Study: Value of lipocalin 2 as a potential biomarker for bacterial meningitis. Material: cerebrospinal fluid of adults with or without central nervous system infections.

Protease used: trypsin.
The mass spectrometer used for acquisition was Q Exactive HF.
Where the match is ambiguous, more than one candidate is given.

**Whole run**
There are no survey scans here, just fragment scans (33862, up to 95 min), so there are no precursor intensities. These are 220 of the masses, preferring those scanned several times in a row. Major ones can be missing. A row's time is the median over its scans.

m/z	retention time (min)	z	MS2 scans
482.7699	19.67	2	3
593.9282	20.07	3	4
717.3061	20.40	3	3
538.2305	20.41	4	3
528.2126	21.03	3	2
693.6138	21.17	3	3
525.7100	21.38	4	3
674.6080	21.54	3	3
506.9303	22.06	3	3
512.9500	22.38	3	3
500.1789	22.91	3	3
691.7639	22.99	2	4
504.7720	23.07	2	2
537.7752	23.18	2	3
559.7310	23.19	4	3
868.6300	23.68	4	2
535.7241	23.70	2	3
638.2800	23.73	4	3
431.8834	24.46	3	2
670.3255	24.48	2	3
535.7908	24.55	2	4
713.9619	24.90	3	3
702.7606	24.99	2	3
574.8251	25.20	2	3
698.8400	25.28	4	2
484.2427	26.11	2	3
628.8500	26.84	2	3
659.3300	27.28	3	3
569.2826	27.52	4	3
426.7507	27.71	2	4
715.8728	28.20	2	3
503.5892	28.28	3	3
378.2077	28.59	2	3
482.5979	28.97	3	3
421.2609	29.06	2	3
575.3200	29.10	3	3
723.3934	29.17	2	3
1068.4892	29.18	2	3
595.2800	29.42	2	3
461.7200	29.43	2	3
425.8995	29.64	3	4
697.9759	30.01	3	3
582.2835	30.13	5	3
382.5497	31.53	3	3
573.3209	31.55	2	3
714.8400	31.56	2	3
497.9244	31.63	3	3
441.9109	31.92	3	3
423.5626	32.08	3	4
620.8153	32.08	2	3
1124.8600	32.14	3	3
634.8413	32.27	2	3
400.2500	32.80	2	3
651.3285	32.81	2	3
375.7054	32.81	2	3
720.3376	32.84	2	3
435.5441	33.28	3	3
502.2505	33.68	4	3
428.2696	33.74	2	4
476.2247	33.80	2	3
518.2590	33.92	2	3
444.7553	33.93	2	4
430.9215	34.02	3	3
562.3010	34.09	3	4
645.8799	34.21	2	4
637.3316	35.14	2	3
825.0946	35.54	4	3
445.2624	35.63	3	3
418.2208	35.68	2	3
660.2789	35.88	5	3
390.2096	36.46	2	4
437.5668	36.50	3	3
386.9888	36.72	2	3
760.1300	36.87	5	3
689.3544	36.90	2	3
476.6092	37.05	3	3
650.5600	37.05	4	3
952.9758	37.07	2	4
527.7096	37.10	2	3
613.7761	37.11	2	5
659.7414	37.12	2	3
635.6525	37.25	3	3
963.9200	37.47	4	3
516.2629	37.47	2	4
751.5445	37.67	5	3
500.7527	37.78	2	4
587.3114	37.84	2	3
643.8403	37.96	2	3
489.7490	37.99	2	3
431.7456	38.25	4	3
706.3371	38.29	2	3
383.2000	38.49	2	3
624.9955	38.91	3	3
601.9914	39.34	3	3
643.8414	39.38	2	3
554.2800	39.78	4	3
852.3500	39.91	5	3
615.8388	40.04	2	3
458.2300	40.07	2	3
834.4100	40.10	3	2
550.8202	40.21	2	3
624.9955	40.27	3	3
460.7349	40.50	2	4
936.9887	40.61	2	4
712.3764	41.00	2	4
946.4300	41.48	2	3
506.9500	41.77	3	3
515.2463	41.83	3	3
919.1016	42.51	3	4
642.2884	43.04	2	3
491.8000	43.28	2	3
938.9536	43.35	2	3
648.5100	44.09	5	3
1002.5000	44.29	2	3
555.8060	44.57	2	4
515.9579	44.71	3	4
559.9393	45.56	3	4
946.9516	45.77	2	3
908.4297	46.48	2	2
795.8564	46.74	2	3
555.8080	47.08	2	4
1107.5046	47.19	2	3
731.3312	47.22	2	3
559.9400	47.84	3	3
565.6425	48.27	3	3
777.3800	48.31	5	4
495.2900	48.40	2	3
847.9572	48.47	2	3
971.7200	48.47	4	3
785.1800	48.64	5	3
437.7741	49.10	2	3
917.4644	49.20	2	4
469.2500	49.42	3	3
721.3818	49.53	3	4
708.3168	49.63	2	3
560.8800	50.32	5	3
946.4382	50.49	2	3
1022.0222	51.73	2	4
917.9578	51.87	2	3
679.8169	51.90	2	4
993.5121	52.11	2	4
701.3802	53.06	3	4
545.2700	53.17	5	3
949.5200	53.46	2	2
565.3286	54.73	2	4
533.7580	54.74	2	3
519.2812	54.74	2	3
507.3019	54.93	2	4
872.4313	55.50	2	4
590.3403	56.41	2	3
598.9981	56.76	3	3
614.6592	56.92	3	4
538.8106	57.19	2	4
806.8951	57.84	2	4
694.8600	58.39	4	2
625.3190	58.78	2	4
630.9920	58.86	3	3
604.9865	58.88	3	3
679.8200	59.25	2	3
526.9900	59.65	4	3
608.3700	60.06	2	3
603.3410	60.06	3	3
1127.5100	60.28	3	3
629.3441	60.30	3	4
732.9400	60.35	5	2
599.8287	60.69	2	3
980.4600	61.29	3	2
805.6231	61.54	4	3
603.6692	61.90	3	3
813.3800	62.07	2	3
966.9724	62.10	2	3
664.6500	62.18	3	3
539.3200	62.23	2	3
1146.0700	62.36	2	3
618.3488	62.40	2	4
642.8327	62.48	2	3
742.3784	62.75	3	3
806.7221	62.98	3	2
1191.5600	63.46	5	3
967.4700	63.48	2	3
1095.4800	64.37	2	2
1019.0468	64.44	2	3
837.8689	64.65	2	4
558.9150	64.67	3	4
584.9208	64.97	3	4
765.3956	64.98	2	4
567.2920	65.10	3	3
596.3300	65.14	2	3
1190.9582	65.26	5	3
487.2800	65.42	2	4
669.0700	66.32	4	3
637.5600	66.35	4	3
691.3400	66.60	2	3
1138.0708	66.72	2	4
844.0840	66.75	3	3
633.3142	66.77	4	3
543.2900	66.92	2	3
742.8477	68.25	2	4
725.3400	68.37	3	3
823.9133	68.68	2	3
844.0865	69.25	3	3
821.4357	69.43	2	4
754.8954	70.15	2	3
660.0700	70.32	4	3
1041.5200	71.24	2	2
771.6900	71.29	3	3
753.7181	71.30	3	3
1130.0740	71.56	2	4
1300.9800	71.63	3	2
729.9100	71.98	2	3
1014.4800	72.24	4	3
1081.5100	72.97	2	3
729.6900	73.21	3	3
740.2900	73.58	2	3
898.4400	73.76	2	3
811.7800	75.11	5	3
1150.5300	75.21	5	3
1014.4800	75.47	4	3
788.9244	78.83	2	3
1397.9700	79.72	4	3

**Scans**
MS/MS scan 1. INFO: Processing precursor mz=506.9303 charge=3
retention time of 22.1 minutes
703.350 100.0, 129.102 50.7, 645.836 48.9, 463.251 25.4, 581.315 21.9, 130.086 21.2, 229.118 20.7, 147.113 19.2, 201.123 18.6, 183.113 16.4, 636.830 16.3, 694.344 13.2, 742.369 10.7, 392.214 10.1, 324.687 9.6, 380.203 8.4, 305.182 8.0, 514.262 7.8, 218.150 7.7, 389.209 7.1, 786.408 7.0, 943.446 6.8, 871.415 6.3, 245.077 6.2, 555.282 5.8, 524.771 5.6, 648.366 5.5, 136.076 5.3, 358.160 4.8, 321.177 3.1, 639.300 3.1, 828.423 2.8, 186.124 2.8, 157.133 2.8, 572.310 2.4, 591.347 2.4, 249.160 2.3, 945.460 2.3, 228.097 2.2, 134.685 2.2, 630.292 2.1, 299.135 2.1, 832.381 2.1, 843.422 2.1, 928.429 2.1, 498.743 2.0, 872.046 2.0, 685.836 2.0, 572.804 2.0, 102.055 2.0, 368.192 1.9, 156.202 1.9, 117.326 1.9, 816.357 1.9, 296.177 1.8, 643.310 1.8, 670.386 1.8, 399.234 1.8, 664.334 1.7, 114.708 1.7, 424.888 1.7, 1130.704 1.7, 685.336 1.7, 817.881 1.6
Annotated peaks: 147.11 is y1 +K, 218.15 is y2 +A, 305.18 is y3 +S, 392.21 is y4 +S, 463.25 is y5 +A, 591.35 is y6 +K, 296.18 is y6^2+, 648.37 is y7 +G, 324.69 is y7^2+, 389.21 is y8^2+ +E, 524.77 is y10^2+ +RD, 581.32 is y11^2+ +L, 645.84 is y12^2+ +E, 703.35 is y13^2+ +D, 229.12 is b2 +LD, 358.16 is b3 +E, 742.37 is b6 +LRD, 871.42 is b7 +E, 928.43 is b8 +G, 129.10 is y1-H2O, 130.09 is y1-NH3, 380.20 is y8-H2O^2+, 572.31 is y11-H2O^2+, 572.80 is y11-NH3^2+, 636.83 is y12-H2O^2+, 694.34 is y13-H2O^2+, 555.28 is b10-H2O^2+, 201.12 is a2, 843.42 is a7, 186.12 is internal GK, 245.08 is internal DE, 399.23 is internal ELR, 514.26 is internal DELR, 102.06 is immonium E
Putative peptide: LDELRDEGKASSAK (near certain)
Source protein: Albumin (ALB, P02768)

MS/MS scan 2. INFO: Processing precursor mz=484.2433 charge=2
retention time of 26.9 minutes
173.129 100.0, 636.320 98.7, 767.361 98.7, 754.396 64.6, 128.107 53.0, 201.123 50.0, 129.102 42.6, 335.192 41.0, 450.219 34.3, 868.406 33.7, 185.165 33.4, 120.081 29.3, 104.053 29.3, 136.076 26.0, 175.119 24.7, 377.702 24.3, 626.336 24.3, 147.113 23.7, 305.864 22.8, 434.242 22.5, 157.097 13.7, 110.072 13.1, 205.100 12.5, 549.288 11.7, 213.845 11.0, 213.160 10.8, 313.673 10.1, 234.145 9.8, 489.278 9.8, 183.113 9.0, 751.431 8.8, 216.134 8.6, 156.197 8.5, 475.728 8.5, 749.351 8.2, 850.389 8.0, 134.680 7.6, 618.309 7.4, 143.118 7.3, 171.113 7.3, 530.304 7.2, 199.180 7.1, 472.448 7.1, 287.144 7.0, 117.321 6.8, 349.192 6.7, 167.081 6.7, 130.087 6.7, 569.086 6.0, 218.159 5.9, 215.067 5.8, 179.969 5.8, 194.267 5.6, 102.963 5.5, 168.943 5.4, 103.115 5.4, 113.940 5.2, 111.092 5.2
Annotated peaks: 147.11 is y1 +K, 234.15 is y2 +S, 335.19 is y3 +T, 450.22 is y4 +D, 549.29 is y5 +V, 636.32 is y6 +S, 767.36 is y7 +M, 868.41 is y8 +T, 201.12 is b2 +VT, 129.10 is y1-H2O, 130.09 is y1-NH3, 216.13 is y2-H2O, 618.31 is y6-H2O, 749.35 is y7-H2O, 183.11 is b2-H2O, 173.13 is a2, 475.73 is parent-NH3^2+, 104.05 is immonium M
Putative peptide: VTMSVDTSK (near certain)
Source protein: Immunoglobulin heavy variable 4-28 (IGHV4-28, A0A0C4DH34)

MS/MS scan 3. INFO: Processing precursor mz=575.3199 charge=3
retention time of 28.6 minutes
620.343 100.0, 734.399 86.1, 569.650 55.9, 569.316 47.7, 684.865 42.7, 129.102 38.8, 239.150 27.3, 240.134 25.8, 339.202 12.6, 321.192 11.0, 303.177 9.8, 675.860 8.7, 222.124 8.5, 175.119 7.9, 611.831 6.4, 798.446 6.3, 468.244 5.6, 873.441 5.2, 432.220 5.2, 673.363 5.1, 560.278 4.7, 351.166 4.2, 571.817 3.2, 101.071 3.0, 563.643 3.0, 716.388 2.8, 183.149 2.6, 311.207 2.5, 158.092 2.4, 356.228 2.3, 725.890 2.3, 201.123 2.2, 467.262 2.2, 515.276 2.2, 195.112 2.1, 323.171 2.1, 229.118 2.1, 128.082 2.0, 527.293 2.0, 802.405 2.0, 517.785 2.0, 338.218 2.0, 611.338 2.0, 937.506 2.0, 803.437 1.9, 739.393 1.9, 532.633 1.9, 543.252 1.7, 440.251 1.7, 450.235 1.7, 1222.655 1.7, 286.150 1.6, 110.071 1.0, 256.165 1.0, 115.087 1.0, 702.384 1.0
Annotated peaks: 175.12 is y1 +R, 303.18 is y3 +GA, 432.22 is y4 +E, 560.28 is y5 +Q, 673.36 is y6 +L, 802.41 is y7 +E, 873.44 is y8 +A, 515.28 is y9^2+ +R, 571.82 is y10^2+ +L, 620.34 is y11^2+ +P, 684.87 is y12^2+ +E, 734.40 is y13^2+ +V, 798.45 is y14^2+ +K, 532.63 is y14^3+, 356.23 is b3 +QKV, 158.09 is y1-NH3, 286.15 is y3-NH3, 543.25 is y5-NH3, 1222.66 is y11-NH3, 611.34 is y11-H2O^2+, 611.83 is y11-NH3^2+, 675.86 is y12-H2O^2+, 725.89 is y13-NH3^2+, 239.15 is b2-H2O, 240.13 is b2-NH3, 338.22 is b3-H2O, 339.20 is b3-NH3, 467.26 is b4-H2O, 468.24 is b4-NH3, 517.79 is b9-NH3^2+, 702.38 is b12-H2O^2+, 101.07 is a1, 569.32 is parent-H2O^3+, 569.65 is parent-NH3^3+, 201.12 is internal VE-CO, 229.12 is internal VE
Putative peptide: QKVEPLRAELQEGAR (near certain)
Source protein: Apolipoprotein A-I (APOA1, P02647)

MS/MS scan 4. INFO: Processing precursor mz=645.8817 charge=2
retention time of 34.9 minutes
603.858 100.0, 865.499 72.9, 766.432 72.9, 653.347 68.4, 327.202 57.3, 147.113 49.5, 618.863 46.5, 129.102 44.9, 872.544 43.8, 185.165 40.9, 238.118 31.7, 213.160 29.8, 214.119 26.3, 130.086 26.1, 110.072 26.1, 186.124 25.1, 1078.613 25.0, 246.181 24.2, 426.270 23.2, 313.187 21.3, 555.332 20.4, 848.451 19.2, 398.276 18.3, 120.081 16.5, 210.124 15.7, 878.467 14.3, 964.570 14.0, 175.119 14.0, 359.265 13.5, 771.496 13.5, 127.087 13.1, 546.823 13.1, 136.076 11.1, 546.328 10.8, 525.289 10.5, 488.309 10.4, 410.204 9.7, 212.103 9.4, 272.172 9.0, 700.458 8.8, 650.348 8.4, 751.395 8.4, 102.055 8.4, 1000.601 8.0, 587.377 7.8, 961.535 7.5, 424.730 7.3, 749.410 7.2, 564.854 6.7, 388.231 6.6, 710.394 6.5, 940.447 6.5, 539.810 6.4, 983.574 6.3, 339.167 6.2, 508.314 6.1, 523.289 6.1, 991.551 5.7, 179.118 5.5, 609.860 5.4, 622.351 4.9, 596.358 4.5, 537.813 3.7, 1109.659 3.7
Annotated peaks: 175.12 is y1 +R, 388.23 is y3 +NV, 525.29 is y4 +H, 653.35 is y6 +GA, 766.43 is y7 +L, 865.50 is y8 +V, 964.57 is y9 +V, 1078.61 is y10 +N, 539.81 is y10^2+, 213.16 is b2 +LV, 327.20 is b3 +N, 426.27 is b4 +V, 749.41 is y7-NH3, 508.31 is b5-NH3, 185.17 is a2, 398.28 is a4, 313.19 is internal VNV, 110.07 is immonium H
Putative peptide: LVNVVLGAHNVR (very likely)
Source protein: Myeloblastin (PRTN3, P24158)

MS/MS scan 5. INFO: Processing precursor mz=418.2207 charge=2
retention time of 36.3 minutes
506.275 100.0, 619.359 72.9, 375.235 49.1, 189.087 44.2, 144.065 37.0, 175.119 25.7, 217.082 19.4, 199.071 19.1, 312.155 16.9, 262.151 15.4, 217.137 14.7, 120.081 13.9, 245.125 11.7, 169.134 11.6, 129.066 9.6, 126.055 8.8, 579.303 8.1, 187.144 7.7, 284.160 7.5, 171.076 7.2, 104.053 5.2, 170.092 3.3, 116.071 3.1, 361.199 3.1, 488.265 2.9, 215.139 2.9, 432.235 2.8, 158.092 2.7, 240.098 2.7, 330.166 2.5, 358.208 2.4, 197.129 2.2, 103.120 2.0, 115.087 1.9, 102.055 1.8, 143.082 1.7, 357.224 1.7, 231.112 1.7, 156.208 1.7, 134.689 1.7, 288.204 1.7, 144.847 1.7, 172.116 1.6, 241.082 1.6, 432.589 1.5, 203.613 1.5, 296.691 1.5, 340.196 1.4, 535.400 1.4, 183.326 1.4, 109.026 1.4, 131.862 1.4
Annotated peaks: 175.12 is y1 +R, 262.15 is y2 +S, 375.24 is y3 +I, 506.28 is y4 +M, 619.36 is y5 +L, 217.08 is b2 +DT, 330.17 is b3 +L, 158.09 is y1-NH3, 245.13 is y2-NH3, 357.22 is y3-H2O, 358.21 is y3-NH3, 488.27 is y4-H2O, 199.07 is b2-H2O, 312.16 is b3-H2O, 189.09 is a2, 187.14 is internal TL-CO, 197.13 is internal TL-H2O, 215.14 is internal TL, 104.05 is immonium M
Putative peptide: DTLMISR (near certain)
Source protein: Immunoglobulin gamma-1 heavy chain (P0DOX5) (or a close relative)

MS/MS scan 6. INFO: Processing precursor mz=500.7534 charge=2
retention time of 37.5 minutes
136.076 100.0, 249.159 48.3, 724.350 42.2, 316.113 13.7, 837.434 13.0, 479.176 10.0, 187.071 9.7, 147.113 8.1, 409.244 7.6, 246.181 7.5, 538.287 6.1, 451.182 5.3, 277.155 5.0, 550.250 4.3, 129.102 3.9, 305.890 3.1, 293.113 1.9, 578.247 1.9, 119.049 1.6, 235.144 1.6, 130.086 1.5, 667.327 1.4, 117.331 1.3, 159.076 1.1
Annotated peaks: 147.11 is y1 +K, 246.18 is y2 +V, 409.24 is y3 +Y, 538.29 is y4 +E, 667.33 is y5 +E, 724.35 is y6 +G, 837.43 is y7 +L, 277.16 is b2 +YL, 129.10 is y1-H2O, 130.09 is y1-NH3, 249.16 is a2, 159.08 is internal GE-CO, 187.07 is internal GE, 293.11 is internal EY, 316.11 is internal GEE, 479.18 is internal GEEY, 136.08 is immonium Y
Putative peptide: YLGEEYVK (near certain)
Source protein: Serotransferrin (TF, P02787)

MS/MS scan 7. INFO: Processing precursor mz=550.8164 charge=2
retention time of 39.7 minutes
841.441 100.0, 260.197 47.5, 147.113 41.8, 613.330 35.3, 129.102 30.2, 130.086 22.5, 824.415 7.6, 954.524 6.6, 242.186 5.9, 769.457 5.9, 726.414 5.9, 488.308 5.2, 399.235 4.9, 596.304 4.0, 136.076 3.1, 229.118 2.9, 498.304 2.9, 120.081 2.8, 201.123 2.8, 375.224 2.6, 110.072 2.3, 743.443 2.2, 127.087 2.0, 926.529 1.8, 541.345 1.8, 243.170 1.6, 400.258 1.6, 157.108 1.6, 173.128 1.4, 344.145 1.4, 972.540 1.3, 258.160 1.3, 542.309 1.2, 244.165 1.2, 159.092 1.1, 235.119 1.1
Annotated peaks: 147.11 is y1 +K, 260.20 is y2 +I, 375.22 is y3 +D, 488.31 is y4 +I, 399.24 is b3 +RLE, 498.30 is b4 +V, 613.33 is b5 +D, 726.41 is b6 +I, 841.44 is b7 +D, 954.52 is b8 +I, 129.10 is y1-H2O, 130.09 is y1-NH3, 242.19 is y2-H2O, 243.17 is y2-NH3, 596.30 is b5-NH3, 824.42 is b7-NH3, 926.53 is a8, 542.31 is parent-NH3^2+, 201.12 is internal EV-CO, 229.12 is internal EV, 344.15 is internal EVD
Putative peptide: RLEVDIDIK (near certain)
Source protein: Fibrinogen alpha chain (FGA, P02671)

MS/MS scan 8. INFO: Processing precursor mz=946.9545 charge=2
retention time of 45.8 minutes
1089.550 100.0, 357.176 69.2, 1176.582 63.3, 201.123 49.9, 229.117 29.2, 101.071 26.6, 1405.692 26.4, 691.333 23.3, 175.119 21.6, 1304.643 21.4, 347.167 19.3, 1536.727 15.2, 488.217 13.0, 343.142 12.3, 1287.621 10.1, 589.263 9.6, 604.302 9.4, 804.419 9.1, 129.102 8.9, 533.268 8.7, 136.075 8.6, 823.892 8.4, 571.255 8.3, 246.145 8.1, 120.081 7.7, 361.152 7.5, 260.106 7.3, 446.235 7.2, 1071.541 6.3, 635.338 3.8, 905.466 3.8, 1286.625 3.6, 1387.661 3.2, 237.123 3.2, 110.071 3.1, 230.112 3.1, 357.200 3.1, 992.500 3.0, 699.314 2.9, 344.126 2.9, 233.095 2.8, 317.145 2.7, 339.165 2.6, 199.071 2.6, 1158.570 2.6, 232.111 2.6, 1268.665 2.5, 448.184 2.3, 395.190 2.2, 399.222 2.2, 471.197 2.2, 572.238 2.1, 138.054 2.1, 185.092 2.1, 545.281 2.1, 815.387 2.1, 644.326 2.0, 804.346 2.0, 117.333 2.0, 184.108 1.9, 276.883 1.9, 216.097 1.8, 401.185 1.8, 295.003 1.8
Annotated peaks: 175.12 is y1 +R, 347.17 is y3 +GD, 446.24 is y4 +V, 533.27 is y5 +S, 604.30 is y6 +A, 691.33 is y7 +S, 804.42 is y8 +L, 905.47 is y9 +T, 992.50 is y10 +S, 1089.55 is y11 +P, 545.28 is y11^2+, 1176.58 is y12 +S, 1304.64 is y13 +Q, 1405.69 is y14 +T, 1536.73 is y15 +M, 229.12 is b2 +DI, 357.18 is b3 +Q, 488.22 is b4 +M, 589.26 is b5 +T, 804.35 is b7 +QS, 1071.54 is y11-H2O, 1158.57 is y12-H2O, 1286.63 is y13-H2O, 1287.62 is y13-NH3, 823.89 is y16-H2O^2+, 339.17 is b3-H2O, 571.26 is b5-H2O, 572.24 is b5-NH3, 699.31 is b6-H2O, 201.12 is a2, 185.09 is internal SP, 216.10 is internal QS, 230.11 is internal TQ, 232.11 is internal QM-CO, 233.10 is internal MT, 260.11 is internal QM, 317.15 is internal TQS, 343.14 is internal QMT-H2O, 361.15 is internal QMT, 399.22 is internal PSTL, 448.18 is internal MTQS, 101.07 is immonium Q
Putative peptide: DIQMTQSPSTLSASVGDR (near certain)
Source protein: Immunoglobulin kappa light chain (P0DOX7) (or a close relative)

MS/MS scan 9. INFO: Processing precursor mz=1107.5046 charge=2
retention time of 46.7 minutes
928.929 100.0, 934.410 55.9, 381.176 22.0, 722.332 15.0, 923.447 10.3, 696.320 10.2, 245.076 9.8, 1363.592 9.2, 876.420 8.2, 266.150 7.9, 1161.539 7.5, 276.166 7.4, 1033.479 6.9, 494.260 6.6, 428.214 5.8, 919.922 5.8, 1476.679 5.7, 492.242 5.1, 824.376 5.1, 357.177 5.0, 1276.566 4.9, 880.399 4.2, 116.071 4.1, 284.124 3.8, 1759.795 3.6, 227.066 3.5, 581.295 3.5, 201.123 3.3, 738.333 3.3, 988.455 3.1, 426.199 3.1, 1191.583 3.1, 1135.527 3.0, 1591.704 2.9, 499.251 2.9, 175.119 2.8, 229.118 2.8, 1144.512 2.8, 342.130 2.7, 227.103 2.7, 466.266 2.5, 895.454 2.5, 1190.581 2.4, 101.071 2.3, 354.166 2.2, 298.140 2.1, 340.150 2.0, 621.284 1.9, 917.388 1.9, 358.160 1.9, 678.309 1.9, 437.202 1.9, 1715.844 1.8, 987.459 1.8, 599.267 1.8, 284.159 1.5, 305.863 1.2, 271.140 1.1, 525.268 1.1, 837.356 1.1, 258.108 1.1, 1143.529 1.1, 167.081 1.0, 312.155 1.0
Annotated peaks: 175.12 is y1 +R, 276.17 is y2 +T, 492.24 is y4 +SE, 621.28 is y5 +E, 722.33 is y6 +T, 837.36 is y7 +D, 934.41 is y8 +P, 1033.48 is y9 +V, 1161.54 is y10 +Q, 1276.57 is y11 +D, 1363.59 is y12 +S, 1476.68 is y13 +L, 1591.70 is y14 +D, 1759.80 is y16 +PA, 880.40 is y16^2+, 928.93 is y17^2+ +P, 245.08 is b2 +ED, 358.16 is b3 +I, 738.33 is b7, 917.39 is y8-NH3, 1143.53 is y10-H2O, 1144.51 is y10-NH3, 919.92 is y17-H2O^2+, 227.07 is b2-H2O, 340.15 is b3-H2O, 437.20 is b4-H2O, 201.12 is internal LS, 229.12 is internal DI, 266.15 is internal PPA, 284.12 is internal PAD, 312.16 is internal VPD, 381.18 is internal PPAD, 494.26 is internal PPADL, 581.30 is internal PPADLS, 599.27 is internal PADLSD, 101.07 is immonium Q
Putative peptide: EDIPPADLSDQVPDTESETR (near certain)
Source protein: Complement C3 (C3, P01024)

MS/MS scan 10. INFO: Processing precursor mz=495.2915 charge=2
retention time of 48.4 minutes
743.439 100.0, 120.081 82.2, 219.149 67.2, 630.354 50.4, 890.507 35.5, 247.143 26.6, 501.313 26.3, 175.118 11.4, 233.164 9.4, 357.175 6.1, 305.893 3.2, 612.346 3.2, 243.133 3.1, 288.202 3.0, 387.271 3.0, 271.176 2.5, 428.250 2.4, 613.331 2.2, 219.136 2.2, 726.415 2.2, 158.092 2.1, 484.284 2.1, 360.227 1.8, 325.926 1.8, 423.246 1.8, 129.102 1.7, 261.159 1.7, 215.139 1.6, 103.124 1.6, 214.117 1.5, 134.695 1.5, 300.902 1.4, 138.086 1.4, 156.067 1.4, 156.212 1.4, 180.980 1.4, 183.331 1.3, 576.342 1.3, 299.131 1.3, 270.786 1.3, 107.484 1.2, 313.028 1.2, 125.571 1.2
Annotated peaks: 175.12 is y1 +R, 288.20 is y2 +I, 387.27 is y3 +V, 501.31 is y4 +N, 630.35 is y5 +E, 743.44 is y6 +L, 890.51 is y7 +F, 247.14 is b2 +VF, 360.23 is b3 +L, 158.09 is y1-NH3, 271.18 is y2-NH3, 484.28 is y4-NH3, 612.35 is y5-H2O, 613.33 is y5-NH3, 726.42 is y6-NH3, 219.15 is a2, 214.12 is internal NV, 215.14 is internal LE-CO, 233.16 is internal FL-CO, 243.13 is internal LE, 261.16 is internal FL, 357.18 is internal LEN, 120.08 is immonium F
Putative peptide: VFLENVIR (near certain)
Source protein: Histone H4 (H4C1, P62805)

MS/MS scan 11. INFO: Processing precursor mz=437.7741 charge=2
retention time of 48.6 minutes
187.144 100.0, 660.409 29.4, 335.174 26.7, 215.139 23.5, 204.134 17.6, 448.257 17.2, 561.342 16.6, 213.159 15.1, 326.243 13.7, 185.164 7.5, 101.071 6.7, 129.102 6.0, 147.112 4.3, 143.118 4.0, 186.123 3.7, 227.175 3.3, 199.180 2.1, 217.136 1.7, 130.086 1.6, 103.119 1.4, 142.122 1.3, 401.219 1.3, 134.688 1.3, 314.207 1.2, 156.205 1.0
Annotated peaks: 147.11 is y1 +K, 204.13 is y2 +G, 335.17 is y3 +M, 448.26 is y4 +L, 561.34 is y5 +L, 660.41 is y6 +V, 215.14 is b2 +TL, 314.21 is b3 +V, 129.10 is y1-H2O, 130.09 is y1-NH3, 186.12 is y2-H2O, 187.14 is a2, 185.16 is internal LV-CO, 199.18 is internal LL-CO, 213.16 is internal LV, 227.18 is internal LL, 326.24 is internal LVL
Putative peptide: TLVLLMGK (near certain)
Source protein: Profilin-1 (PFN1, P07737)

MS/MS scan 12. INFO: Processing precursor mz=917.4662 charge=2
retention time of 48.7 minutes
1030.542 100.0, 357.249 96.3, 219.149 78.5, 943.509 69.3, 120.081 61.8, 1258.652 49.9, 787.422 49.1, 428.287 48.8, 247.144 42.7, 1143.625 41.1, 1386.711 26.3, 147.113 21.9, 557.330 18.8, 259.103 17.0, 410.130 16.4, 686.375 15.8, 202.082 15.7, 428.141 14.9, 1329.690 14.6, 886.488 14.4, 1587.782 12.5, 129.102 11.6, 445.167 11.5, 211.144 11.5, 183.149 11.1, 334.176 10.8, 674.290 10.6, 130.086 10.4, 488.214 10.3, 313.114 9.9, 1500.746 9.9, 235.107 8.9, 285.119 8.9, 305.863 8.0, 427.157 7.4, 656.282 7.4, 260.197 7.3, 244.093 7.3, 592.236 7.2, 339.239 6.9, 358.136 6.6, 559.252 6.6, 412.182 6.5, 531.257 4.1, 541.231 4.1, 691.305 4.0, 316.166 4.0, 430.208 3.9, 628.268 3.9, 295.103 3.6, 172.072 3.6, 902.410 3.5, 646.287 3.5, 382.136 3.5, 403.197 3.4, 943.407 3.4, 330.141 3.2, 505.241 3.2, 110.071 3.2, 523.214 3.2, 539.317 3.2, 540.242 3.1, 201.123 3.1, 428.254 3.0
Annotated peaks: 147.11 is y1 +K, 260.20 is y2 +L, 357.25 is y3 +P, 428.29 is y4 +A, 557.33 is y5 +E, 686.38 is y6 +E, 787.42 is y7 +T, 886.49 is y8 +V, 943.51 is y9 +G, 1030.54 is y10 +S, 1143.63 is y11 +L, 1258.65 is y12 +D, 1329.69 is y13 +A, 1386.71 is y14 +G, 1500.75 is y15 +N, 1587.78 is y16 +S, 247.14 is b2 +VF, 334.18 is b3 +S, 505.24 is b5 +NG, 691.31 is b7 +AD, 129.10 is y1-H2O, 130.09 is y1-NH3, 339.24 is y3-H2O, 539.32 is y5-H2O, 316.17 is b3-H2O, 430.21 is b4-H2O, 488.21 is b5-NH3, 559.25 is b6-NH3, 219.15 is a2, 172.07 is internal NG, 183.15 is internal PL-CO, 201.12 is internal LS, 202.08 is internal SN, 211.14 is internal PL, 235.11 is internal FS, 244.09 is internal GAD, 259.10 is internal SNG, 330.14 is internal SNGA, 358.14 is internal NGAD, 120.08 is immonium F
Putative peptide: VFSNGADLSGVTEEAPLK (near certain)
Source protein: Alpha-1-antitrypsin (SERPINA1, P01009)

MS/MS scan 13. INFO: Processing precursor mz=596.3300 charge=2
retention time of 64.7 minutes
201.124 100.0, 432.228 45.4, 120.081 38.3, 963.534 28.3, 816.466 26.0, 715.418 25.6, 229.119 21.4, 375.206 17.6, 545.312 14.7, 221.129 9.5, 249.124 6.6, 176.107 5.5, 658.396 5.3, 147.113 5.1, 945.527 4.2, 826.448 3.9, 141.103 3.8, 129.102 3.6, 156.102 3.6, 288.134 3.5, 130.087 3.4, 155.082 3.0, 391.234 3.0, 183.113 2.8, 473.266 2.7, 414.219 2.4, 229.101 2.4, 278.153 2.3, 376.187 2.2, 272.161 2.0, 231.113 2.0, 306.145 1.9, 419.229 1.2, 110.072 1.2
Annotated peaks: 147.11 is y1 +K, 278.15 is y2 +M, 375.21 is y3 +P, 432.23 is y4 +G, 545.31 is y5 +I, 658.40 is y6 +L, 715.42 is y7 +G, 816.47 is y8 +T, 963.53 is y9 +F, 229.12 is b2 +DI, 376.19 is b3 +F, 129.10 is y1-H2O, 130.09 is y1-NH3, 414.22 is y4-H2O, 945.53 is y9-H2O, 473.27 is y9-H2O^2+, 201.12 is a2, 155.08 is internal GP, 221.13 is internal FT-CO, 229.10 is internal PM, 231.11 is internal FT-H2O, 249.12 is internal FT, 272.16 is internal TGL, 288.13 is internal FTG-H2O, 306.15 is internal FTG, 419.23 is internal IFTG, 120.08 is immonium F
Putative peptide: DIFTGLIGPMK (very likely)
Source protein: Ceruloplasmin (CP, P00450)

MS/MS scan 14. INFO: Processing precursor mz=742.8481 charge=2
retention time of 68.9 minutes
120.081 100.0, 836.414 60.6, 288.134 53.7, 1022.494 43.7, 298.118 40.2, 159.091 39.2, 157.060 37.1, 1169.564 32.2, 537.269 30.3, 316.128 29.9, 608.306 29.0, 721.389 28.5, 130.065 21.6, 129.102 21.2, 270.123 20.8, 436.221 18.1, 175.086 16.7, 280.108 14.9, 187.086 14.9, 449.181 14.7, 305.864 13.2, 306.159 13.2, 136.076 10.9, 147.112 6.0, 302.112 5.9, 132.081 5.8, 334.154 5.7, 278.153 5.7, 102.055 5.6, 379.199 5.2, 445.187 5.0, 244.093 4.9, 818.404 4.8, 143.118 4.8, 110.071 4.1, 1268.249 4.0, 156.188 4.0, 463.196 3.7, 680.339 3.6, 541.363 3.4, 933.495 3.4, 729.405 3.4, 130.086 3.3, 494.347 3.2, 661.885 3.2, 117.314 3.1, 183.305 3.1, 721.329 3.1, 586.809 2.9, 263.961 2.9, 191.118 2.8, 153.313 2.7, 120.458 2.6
Annotated peaks: 147.11 is y1 +K, 278.15 is y2 +M, 379.20 is y3 +T, 436.22 is y4 +G, 537.27 is y5 +T, 608.31 is y6 +A, 721.39 is y7 +L, 836.41 is y8 +D, 1022.49 is y9 +W, 1169.56 is y10 +F, 316.13 is b2 +EW, 463.20 is b3 +F, 129.10 is y1-H2O, 130.09 is y1-NH3, 818.40 is y8-H2O, 298.12 is b2-H2O, 445.19 is b3-H2O, 102.06 is a1, 288.13 is a2, 302.11 is internal WD, 306.16 is internal WF-CO, 334.15 is internal WF, 449.18 is internal FWD, 120.08 is immonium F, 159.09 is immonium W
Putative peptide: EWFWDLATGTMK (near certain)
Source protein: Hemopexin (HPX, P02790)

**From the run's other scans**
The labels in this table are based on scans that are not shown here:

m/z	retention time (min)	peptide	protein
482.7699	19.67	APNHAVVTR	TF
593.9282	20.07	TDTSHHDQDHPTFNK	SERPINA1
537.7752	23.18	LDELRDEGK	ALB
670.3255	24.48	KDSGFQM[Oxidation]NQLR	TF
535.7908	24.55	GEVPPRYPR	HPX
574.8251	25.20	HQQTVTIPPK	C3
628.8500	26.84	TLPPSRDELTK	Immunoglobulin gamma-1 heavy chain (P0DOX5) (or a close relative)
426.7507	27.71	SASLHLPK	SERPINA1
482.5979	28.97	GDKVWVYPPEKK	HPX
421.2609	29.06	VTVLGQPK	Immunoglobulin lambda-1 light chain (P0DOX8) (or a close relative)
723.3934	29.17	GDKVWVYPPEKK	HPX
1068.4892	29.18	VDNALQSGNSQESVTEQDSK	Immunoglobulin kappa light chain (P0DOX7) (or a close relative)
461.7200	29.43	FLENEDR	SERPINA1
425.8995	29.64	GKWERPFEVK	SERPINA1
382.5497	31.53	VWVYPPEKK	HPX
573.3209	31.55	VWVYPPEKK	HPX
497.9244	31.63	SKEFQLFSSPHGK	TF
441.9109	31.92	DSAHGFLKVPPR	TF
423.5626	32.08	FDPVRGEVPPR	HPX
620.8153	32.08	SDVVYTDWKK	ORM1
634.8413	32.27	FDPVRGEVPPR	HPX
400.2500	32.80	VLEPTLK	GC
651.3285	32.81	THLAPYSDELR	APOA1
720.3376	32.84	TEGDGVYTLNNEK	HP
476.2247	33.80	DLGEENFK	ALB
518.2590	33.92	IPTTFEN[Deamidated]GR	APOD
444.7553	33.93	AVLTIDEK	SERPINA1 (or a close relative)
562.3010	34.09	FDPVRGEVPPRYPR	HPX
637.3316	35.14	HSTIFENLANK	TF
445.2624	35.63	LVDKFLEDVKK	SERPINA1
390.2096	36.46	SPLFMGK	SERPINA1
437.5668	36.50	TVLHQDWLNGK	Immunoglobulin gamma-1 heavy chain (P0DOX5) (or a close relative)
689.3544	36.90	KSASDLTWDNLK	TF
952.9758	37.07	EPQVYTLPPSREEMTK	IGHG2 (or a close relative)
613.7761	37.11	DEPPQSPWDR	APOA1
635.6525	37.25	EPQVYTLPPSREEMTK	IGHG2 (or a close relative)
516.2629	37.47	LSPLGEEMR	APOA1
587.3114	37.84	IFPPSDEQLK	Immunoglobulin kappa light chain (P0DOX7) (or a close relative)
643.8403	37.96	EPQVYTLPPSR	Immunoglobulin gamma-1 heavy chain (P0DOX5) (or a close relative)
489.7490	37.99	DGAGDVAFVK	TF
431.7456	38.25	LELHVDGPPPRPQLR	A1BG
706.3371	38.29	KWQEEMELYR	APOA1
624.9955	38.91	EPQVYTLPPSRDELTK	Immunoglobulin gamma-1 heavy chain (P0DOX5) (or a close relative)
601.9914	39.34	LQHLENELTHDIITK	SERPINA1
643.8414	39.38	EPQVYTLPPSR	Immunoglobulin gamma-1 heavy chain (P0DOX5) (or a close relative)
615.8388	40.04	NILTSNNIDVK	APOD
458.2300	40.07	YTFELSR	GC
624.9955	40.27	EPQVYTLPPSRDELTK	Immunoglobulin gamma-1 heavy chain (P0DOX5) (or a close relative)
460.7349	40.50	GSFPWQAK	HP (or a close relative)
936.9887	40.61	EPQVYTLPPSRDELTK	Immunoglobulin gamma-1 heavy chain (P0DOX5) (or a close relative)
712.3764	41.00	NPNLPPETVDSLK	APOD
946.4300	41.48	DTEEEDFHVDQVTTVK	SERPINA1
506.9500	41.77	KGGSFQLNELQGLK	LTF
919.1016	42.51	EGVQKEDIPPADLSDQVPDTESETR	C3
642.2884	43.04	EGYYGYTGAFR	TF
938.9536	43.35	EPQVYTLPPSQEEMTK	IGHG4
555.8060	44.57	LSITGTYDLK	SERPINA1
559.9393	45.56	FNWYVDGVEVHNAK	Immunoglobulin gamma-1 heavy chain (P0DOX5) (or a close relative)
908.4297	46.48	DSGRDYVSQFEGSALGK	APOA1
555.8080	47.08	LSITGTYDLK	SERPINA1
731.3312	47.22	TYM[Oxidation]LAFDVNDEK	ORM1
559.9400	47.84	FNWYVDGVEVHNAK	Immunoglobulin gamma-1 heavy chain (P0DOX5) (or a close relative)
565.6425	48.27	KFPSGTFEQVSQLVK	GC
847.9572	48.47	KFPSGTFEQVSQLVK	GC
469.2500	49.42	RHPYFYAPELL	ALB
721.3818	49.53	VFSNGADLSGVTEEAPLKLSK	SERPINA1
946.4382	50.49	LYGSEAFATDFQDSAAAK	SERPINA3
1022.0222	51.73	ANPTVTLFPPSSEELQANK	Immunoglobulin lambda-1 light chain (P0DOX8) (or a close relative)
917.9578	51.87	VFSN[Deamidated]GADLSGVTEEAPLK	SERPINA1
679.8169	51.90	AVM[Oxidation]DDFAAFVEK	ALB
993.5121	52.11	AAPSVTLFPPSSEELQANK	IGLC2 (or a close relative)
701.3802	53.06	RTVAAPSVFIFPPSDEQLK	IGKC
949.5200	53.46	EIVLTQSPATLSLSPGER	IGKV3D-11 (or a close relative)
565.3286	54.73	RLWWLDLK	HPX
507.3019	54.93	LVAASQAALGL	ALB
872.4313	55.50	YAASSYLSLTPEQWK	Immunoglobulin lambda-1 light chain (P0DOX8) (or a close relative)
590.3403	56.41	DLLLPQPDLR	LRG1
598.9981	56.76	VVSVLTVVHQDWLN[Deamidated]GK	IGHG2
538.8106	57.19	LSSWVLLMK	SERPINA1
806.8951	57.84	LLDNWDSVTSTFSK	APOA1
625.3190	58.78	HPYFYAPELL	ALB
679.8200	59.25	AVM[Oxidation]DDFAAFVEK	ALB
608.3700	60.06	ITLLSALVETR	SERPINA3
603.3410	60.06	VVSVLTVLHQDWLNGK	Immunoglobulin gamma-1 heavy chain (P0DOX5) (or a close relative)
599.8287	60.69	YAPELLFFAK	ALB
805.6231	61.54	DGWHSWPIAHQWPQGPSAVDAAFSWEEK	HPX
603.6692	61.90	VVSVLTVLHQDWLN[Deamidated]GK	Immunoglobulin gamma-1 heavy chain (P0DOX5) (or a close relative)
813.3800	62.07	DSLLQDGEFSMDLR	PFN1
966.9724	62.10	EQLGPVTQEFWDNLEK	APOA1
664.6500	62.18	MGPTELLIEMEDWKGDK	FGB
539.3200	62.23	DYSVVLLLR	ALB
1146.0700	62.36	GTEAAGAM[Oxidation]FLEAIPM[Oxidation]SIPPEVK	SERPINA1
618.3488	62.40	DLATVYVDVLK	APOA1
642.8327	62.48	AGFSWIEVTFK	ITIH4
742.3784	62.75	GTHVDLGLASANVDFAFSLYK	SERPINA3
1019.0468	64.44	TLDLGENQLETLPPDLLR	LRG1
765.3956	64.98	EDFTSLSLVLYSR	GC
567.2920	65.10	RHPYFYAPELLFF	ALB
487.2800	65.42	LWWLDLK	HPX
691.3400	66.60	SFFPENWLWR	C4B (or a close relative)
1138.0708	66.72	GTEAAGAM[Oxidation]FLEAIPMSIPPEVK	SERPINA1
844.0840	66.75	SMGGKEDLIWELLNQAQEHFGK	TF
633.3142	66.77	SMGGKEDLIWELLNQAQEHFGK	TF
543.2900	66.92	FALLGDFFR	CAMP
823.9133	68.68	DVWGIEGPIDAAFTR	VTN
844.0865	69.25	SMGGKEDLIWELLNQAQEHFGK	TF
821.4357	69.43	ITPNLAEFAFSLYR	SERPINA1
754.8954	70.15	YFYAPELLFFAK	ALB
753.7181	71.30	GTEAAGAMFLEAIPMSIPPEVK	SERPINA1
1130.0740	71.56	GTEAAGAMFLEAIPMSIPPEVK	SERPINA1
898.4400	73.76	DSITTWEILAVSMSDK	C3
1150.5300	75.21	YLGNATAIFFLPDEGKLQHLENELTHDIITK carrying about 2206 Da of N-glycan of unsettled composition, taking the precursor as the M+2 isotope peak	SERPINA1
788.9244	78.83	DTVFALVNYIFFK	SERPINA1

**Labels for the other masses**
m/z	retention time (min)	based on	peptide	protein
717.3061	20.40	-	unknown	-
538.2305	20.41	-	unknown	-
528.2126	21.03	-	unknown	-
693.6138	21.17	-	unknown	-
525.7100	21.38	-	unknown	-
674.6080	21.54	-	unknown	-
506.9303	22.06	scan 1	LDELRDEGKASSAK	ALB
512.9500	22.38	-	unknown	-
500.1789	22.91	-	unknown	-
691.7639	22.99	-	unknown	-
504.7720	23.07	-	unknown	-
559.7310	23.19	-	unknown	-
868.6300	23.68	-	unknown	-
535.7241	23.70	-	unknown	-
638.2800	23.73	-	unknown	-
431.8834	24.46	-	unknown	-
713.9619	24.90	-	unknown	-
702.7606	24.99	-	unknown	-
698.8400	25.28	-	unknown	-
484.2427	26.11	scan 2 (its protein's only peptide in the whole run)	VTMSVDTSK	IGHV4-28 (rests on one peptide)
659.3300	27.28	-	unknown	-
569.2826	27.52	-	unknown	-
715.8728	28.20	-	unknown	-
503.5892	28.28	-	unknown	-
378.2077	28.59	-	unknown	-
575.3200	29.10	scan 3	QKVEPLRAELQEGAR	APOA1
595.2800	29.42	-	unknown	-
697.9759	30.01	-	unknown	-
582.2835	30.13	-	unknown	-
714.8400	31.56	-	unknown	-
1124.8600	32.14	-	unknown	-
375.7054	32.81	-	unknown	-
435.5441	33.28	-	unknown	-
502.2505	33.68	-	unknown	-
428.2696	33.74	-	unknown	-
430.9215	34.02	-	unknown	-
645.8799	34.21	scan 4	LVNVVLGAHNVR	PRTN3
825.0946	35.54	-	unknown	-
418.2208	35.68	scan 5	DTLMISR	Immunoglobulin gamma-1 heavy chain (P0DOX5) (or a close relative)
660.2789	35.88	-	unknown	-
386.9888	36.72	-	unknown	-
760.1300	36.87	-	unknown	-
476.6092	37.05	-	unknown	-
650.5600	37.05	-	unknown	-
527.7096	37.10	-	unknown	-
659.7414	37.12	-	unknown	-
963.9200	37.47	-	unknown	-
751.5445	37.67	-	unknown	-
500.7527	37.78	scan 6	YLGEEYVK	TF
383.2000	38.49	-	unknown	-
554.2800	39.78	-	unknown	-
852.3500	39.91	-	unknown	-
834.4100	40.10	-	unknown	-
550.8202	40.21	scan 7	RLEVDIDIK	FGA
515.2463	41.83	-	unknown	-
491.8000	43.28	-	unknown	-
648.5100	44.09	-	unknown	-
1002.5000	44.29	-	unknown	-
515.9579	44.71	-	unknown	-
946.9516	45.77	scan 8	DIQMTQSPSTLSASVGDR	Immunoglobulin kappa light chain (P0DOX7) (or a close relative)
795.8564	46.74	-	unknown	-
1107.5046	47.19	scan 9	EDIPPADLSDQVPDTESETR	C3
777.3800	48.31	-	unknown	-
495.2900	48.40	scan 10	VFLENVIR	H4C1
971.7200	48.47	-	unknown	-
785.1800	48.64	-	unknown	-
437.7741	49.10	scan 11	TLVLLMGK	PFN1
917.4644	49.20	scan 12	VFSNGADLSGVTEEAPLK	SERPINA1
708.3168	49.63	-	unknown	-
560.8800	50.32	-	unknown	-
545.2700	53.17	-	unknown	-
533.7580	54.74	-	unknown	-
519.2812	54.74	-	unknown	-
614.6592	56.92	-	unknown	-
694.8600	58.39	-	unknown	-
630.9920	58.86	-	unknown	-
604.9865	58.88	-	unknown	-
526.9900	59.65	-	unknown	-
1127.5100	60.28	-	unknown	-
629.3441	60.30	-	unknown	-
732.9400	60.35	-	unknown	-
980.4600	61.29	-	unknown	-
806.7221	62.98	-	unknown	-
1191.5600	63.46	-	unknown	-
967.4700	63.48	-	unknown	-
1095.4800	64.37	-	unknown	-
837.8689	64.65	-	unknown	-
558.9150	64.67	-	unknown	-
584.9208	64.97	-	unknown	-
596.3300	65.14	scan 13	DIFTGLIGPMK	CP
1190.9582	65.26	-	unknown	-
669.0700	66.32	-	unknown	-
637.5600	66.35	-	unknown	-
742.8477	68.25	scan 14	EWFWDLATGTMK	HPX
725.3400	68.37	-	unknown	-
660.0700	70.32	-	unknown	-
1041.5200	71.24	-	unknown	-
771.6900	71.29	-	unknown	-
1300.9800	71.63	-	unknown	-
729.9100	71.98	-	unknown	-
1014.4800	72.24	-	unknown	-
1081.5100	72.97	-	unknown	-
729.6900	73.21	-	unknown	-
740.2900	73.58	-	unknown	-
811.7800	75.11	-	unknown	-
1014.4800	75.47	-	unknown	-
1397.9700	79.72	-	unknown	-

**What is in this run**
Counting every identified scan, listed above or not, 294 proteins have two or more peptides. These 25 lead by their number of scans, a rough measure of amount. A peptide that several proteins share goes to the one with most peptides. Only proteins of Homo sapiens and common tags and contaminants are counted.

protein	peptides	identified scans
Albumin (ALB, P02768)	96	919
Alpha-1-antitrypsin (SERPINA1, P01009)	64	206
Complement C3 (C3, P01024)	95	136
Serotransferrin (TF, P02787)	57	134
Apolipoprotein A-I (APOA1, P02647)	47	131
Immunoglobulin gamma-1 heavy chain (P0DOX5)	32	102
Hemopexin (HPX, P02790)	29	99
Fibrinogen alpha chain (FGA, P02671)	61	89
Complement C4-B (C4B, P0C0L5)	61	80
Immunoglobulin kappa light chain (P0DOX7)	16	75
Haptoglobin (HP, P00738)	34	66
Ceruloplasmin (CP, P00450)	47	64
Alpha-2-macroglobulin (A2M, P01023)	46	58
Apolipoprotein A-IV (APOA4, P06727)	40	55
Complement factor B (CFB, P00751)	36	52
Inter-alpha-trypsin inhibitor heavy chain H4 (ITIH4, Q14624)	38	50
Fibrinogen beta chain (FGB, P02675)	27	49
Alpha-1-antichymotrypsin (SERPINA3, P01011)	31	47
Actin, cytoplasmic 2 (ACTG1, P63261) (or a close relative)	24	40
Vitamin D-binding protein (GC, P02774)	19	40
Fibrinogen gamma chain (FGG, P02679)	22	37
Immunoglobulin heavy constant gamma 2 (IGHG2, P01859)	8	37
Antithrombin-III (SERPINC1, P01008)	22	32
Alpha-1-acid glycoprotein 1 (ORM1, P02763)	13	31
Inter-alpha-trypsin inhibitor heavy chain H2 (ITIH2, P19823)	25	29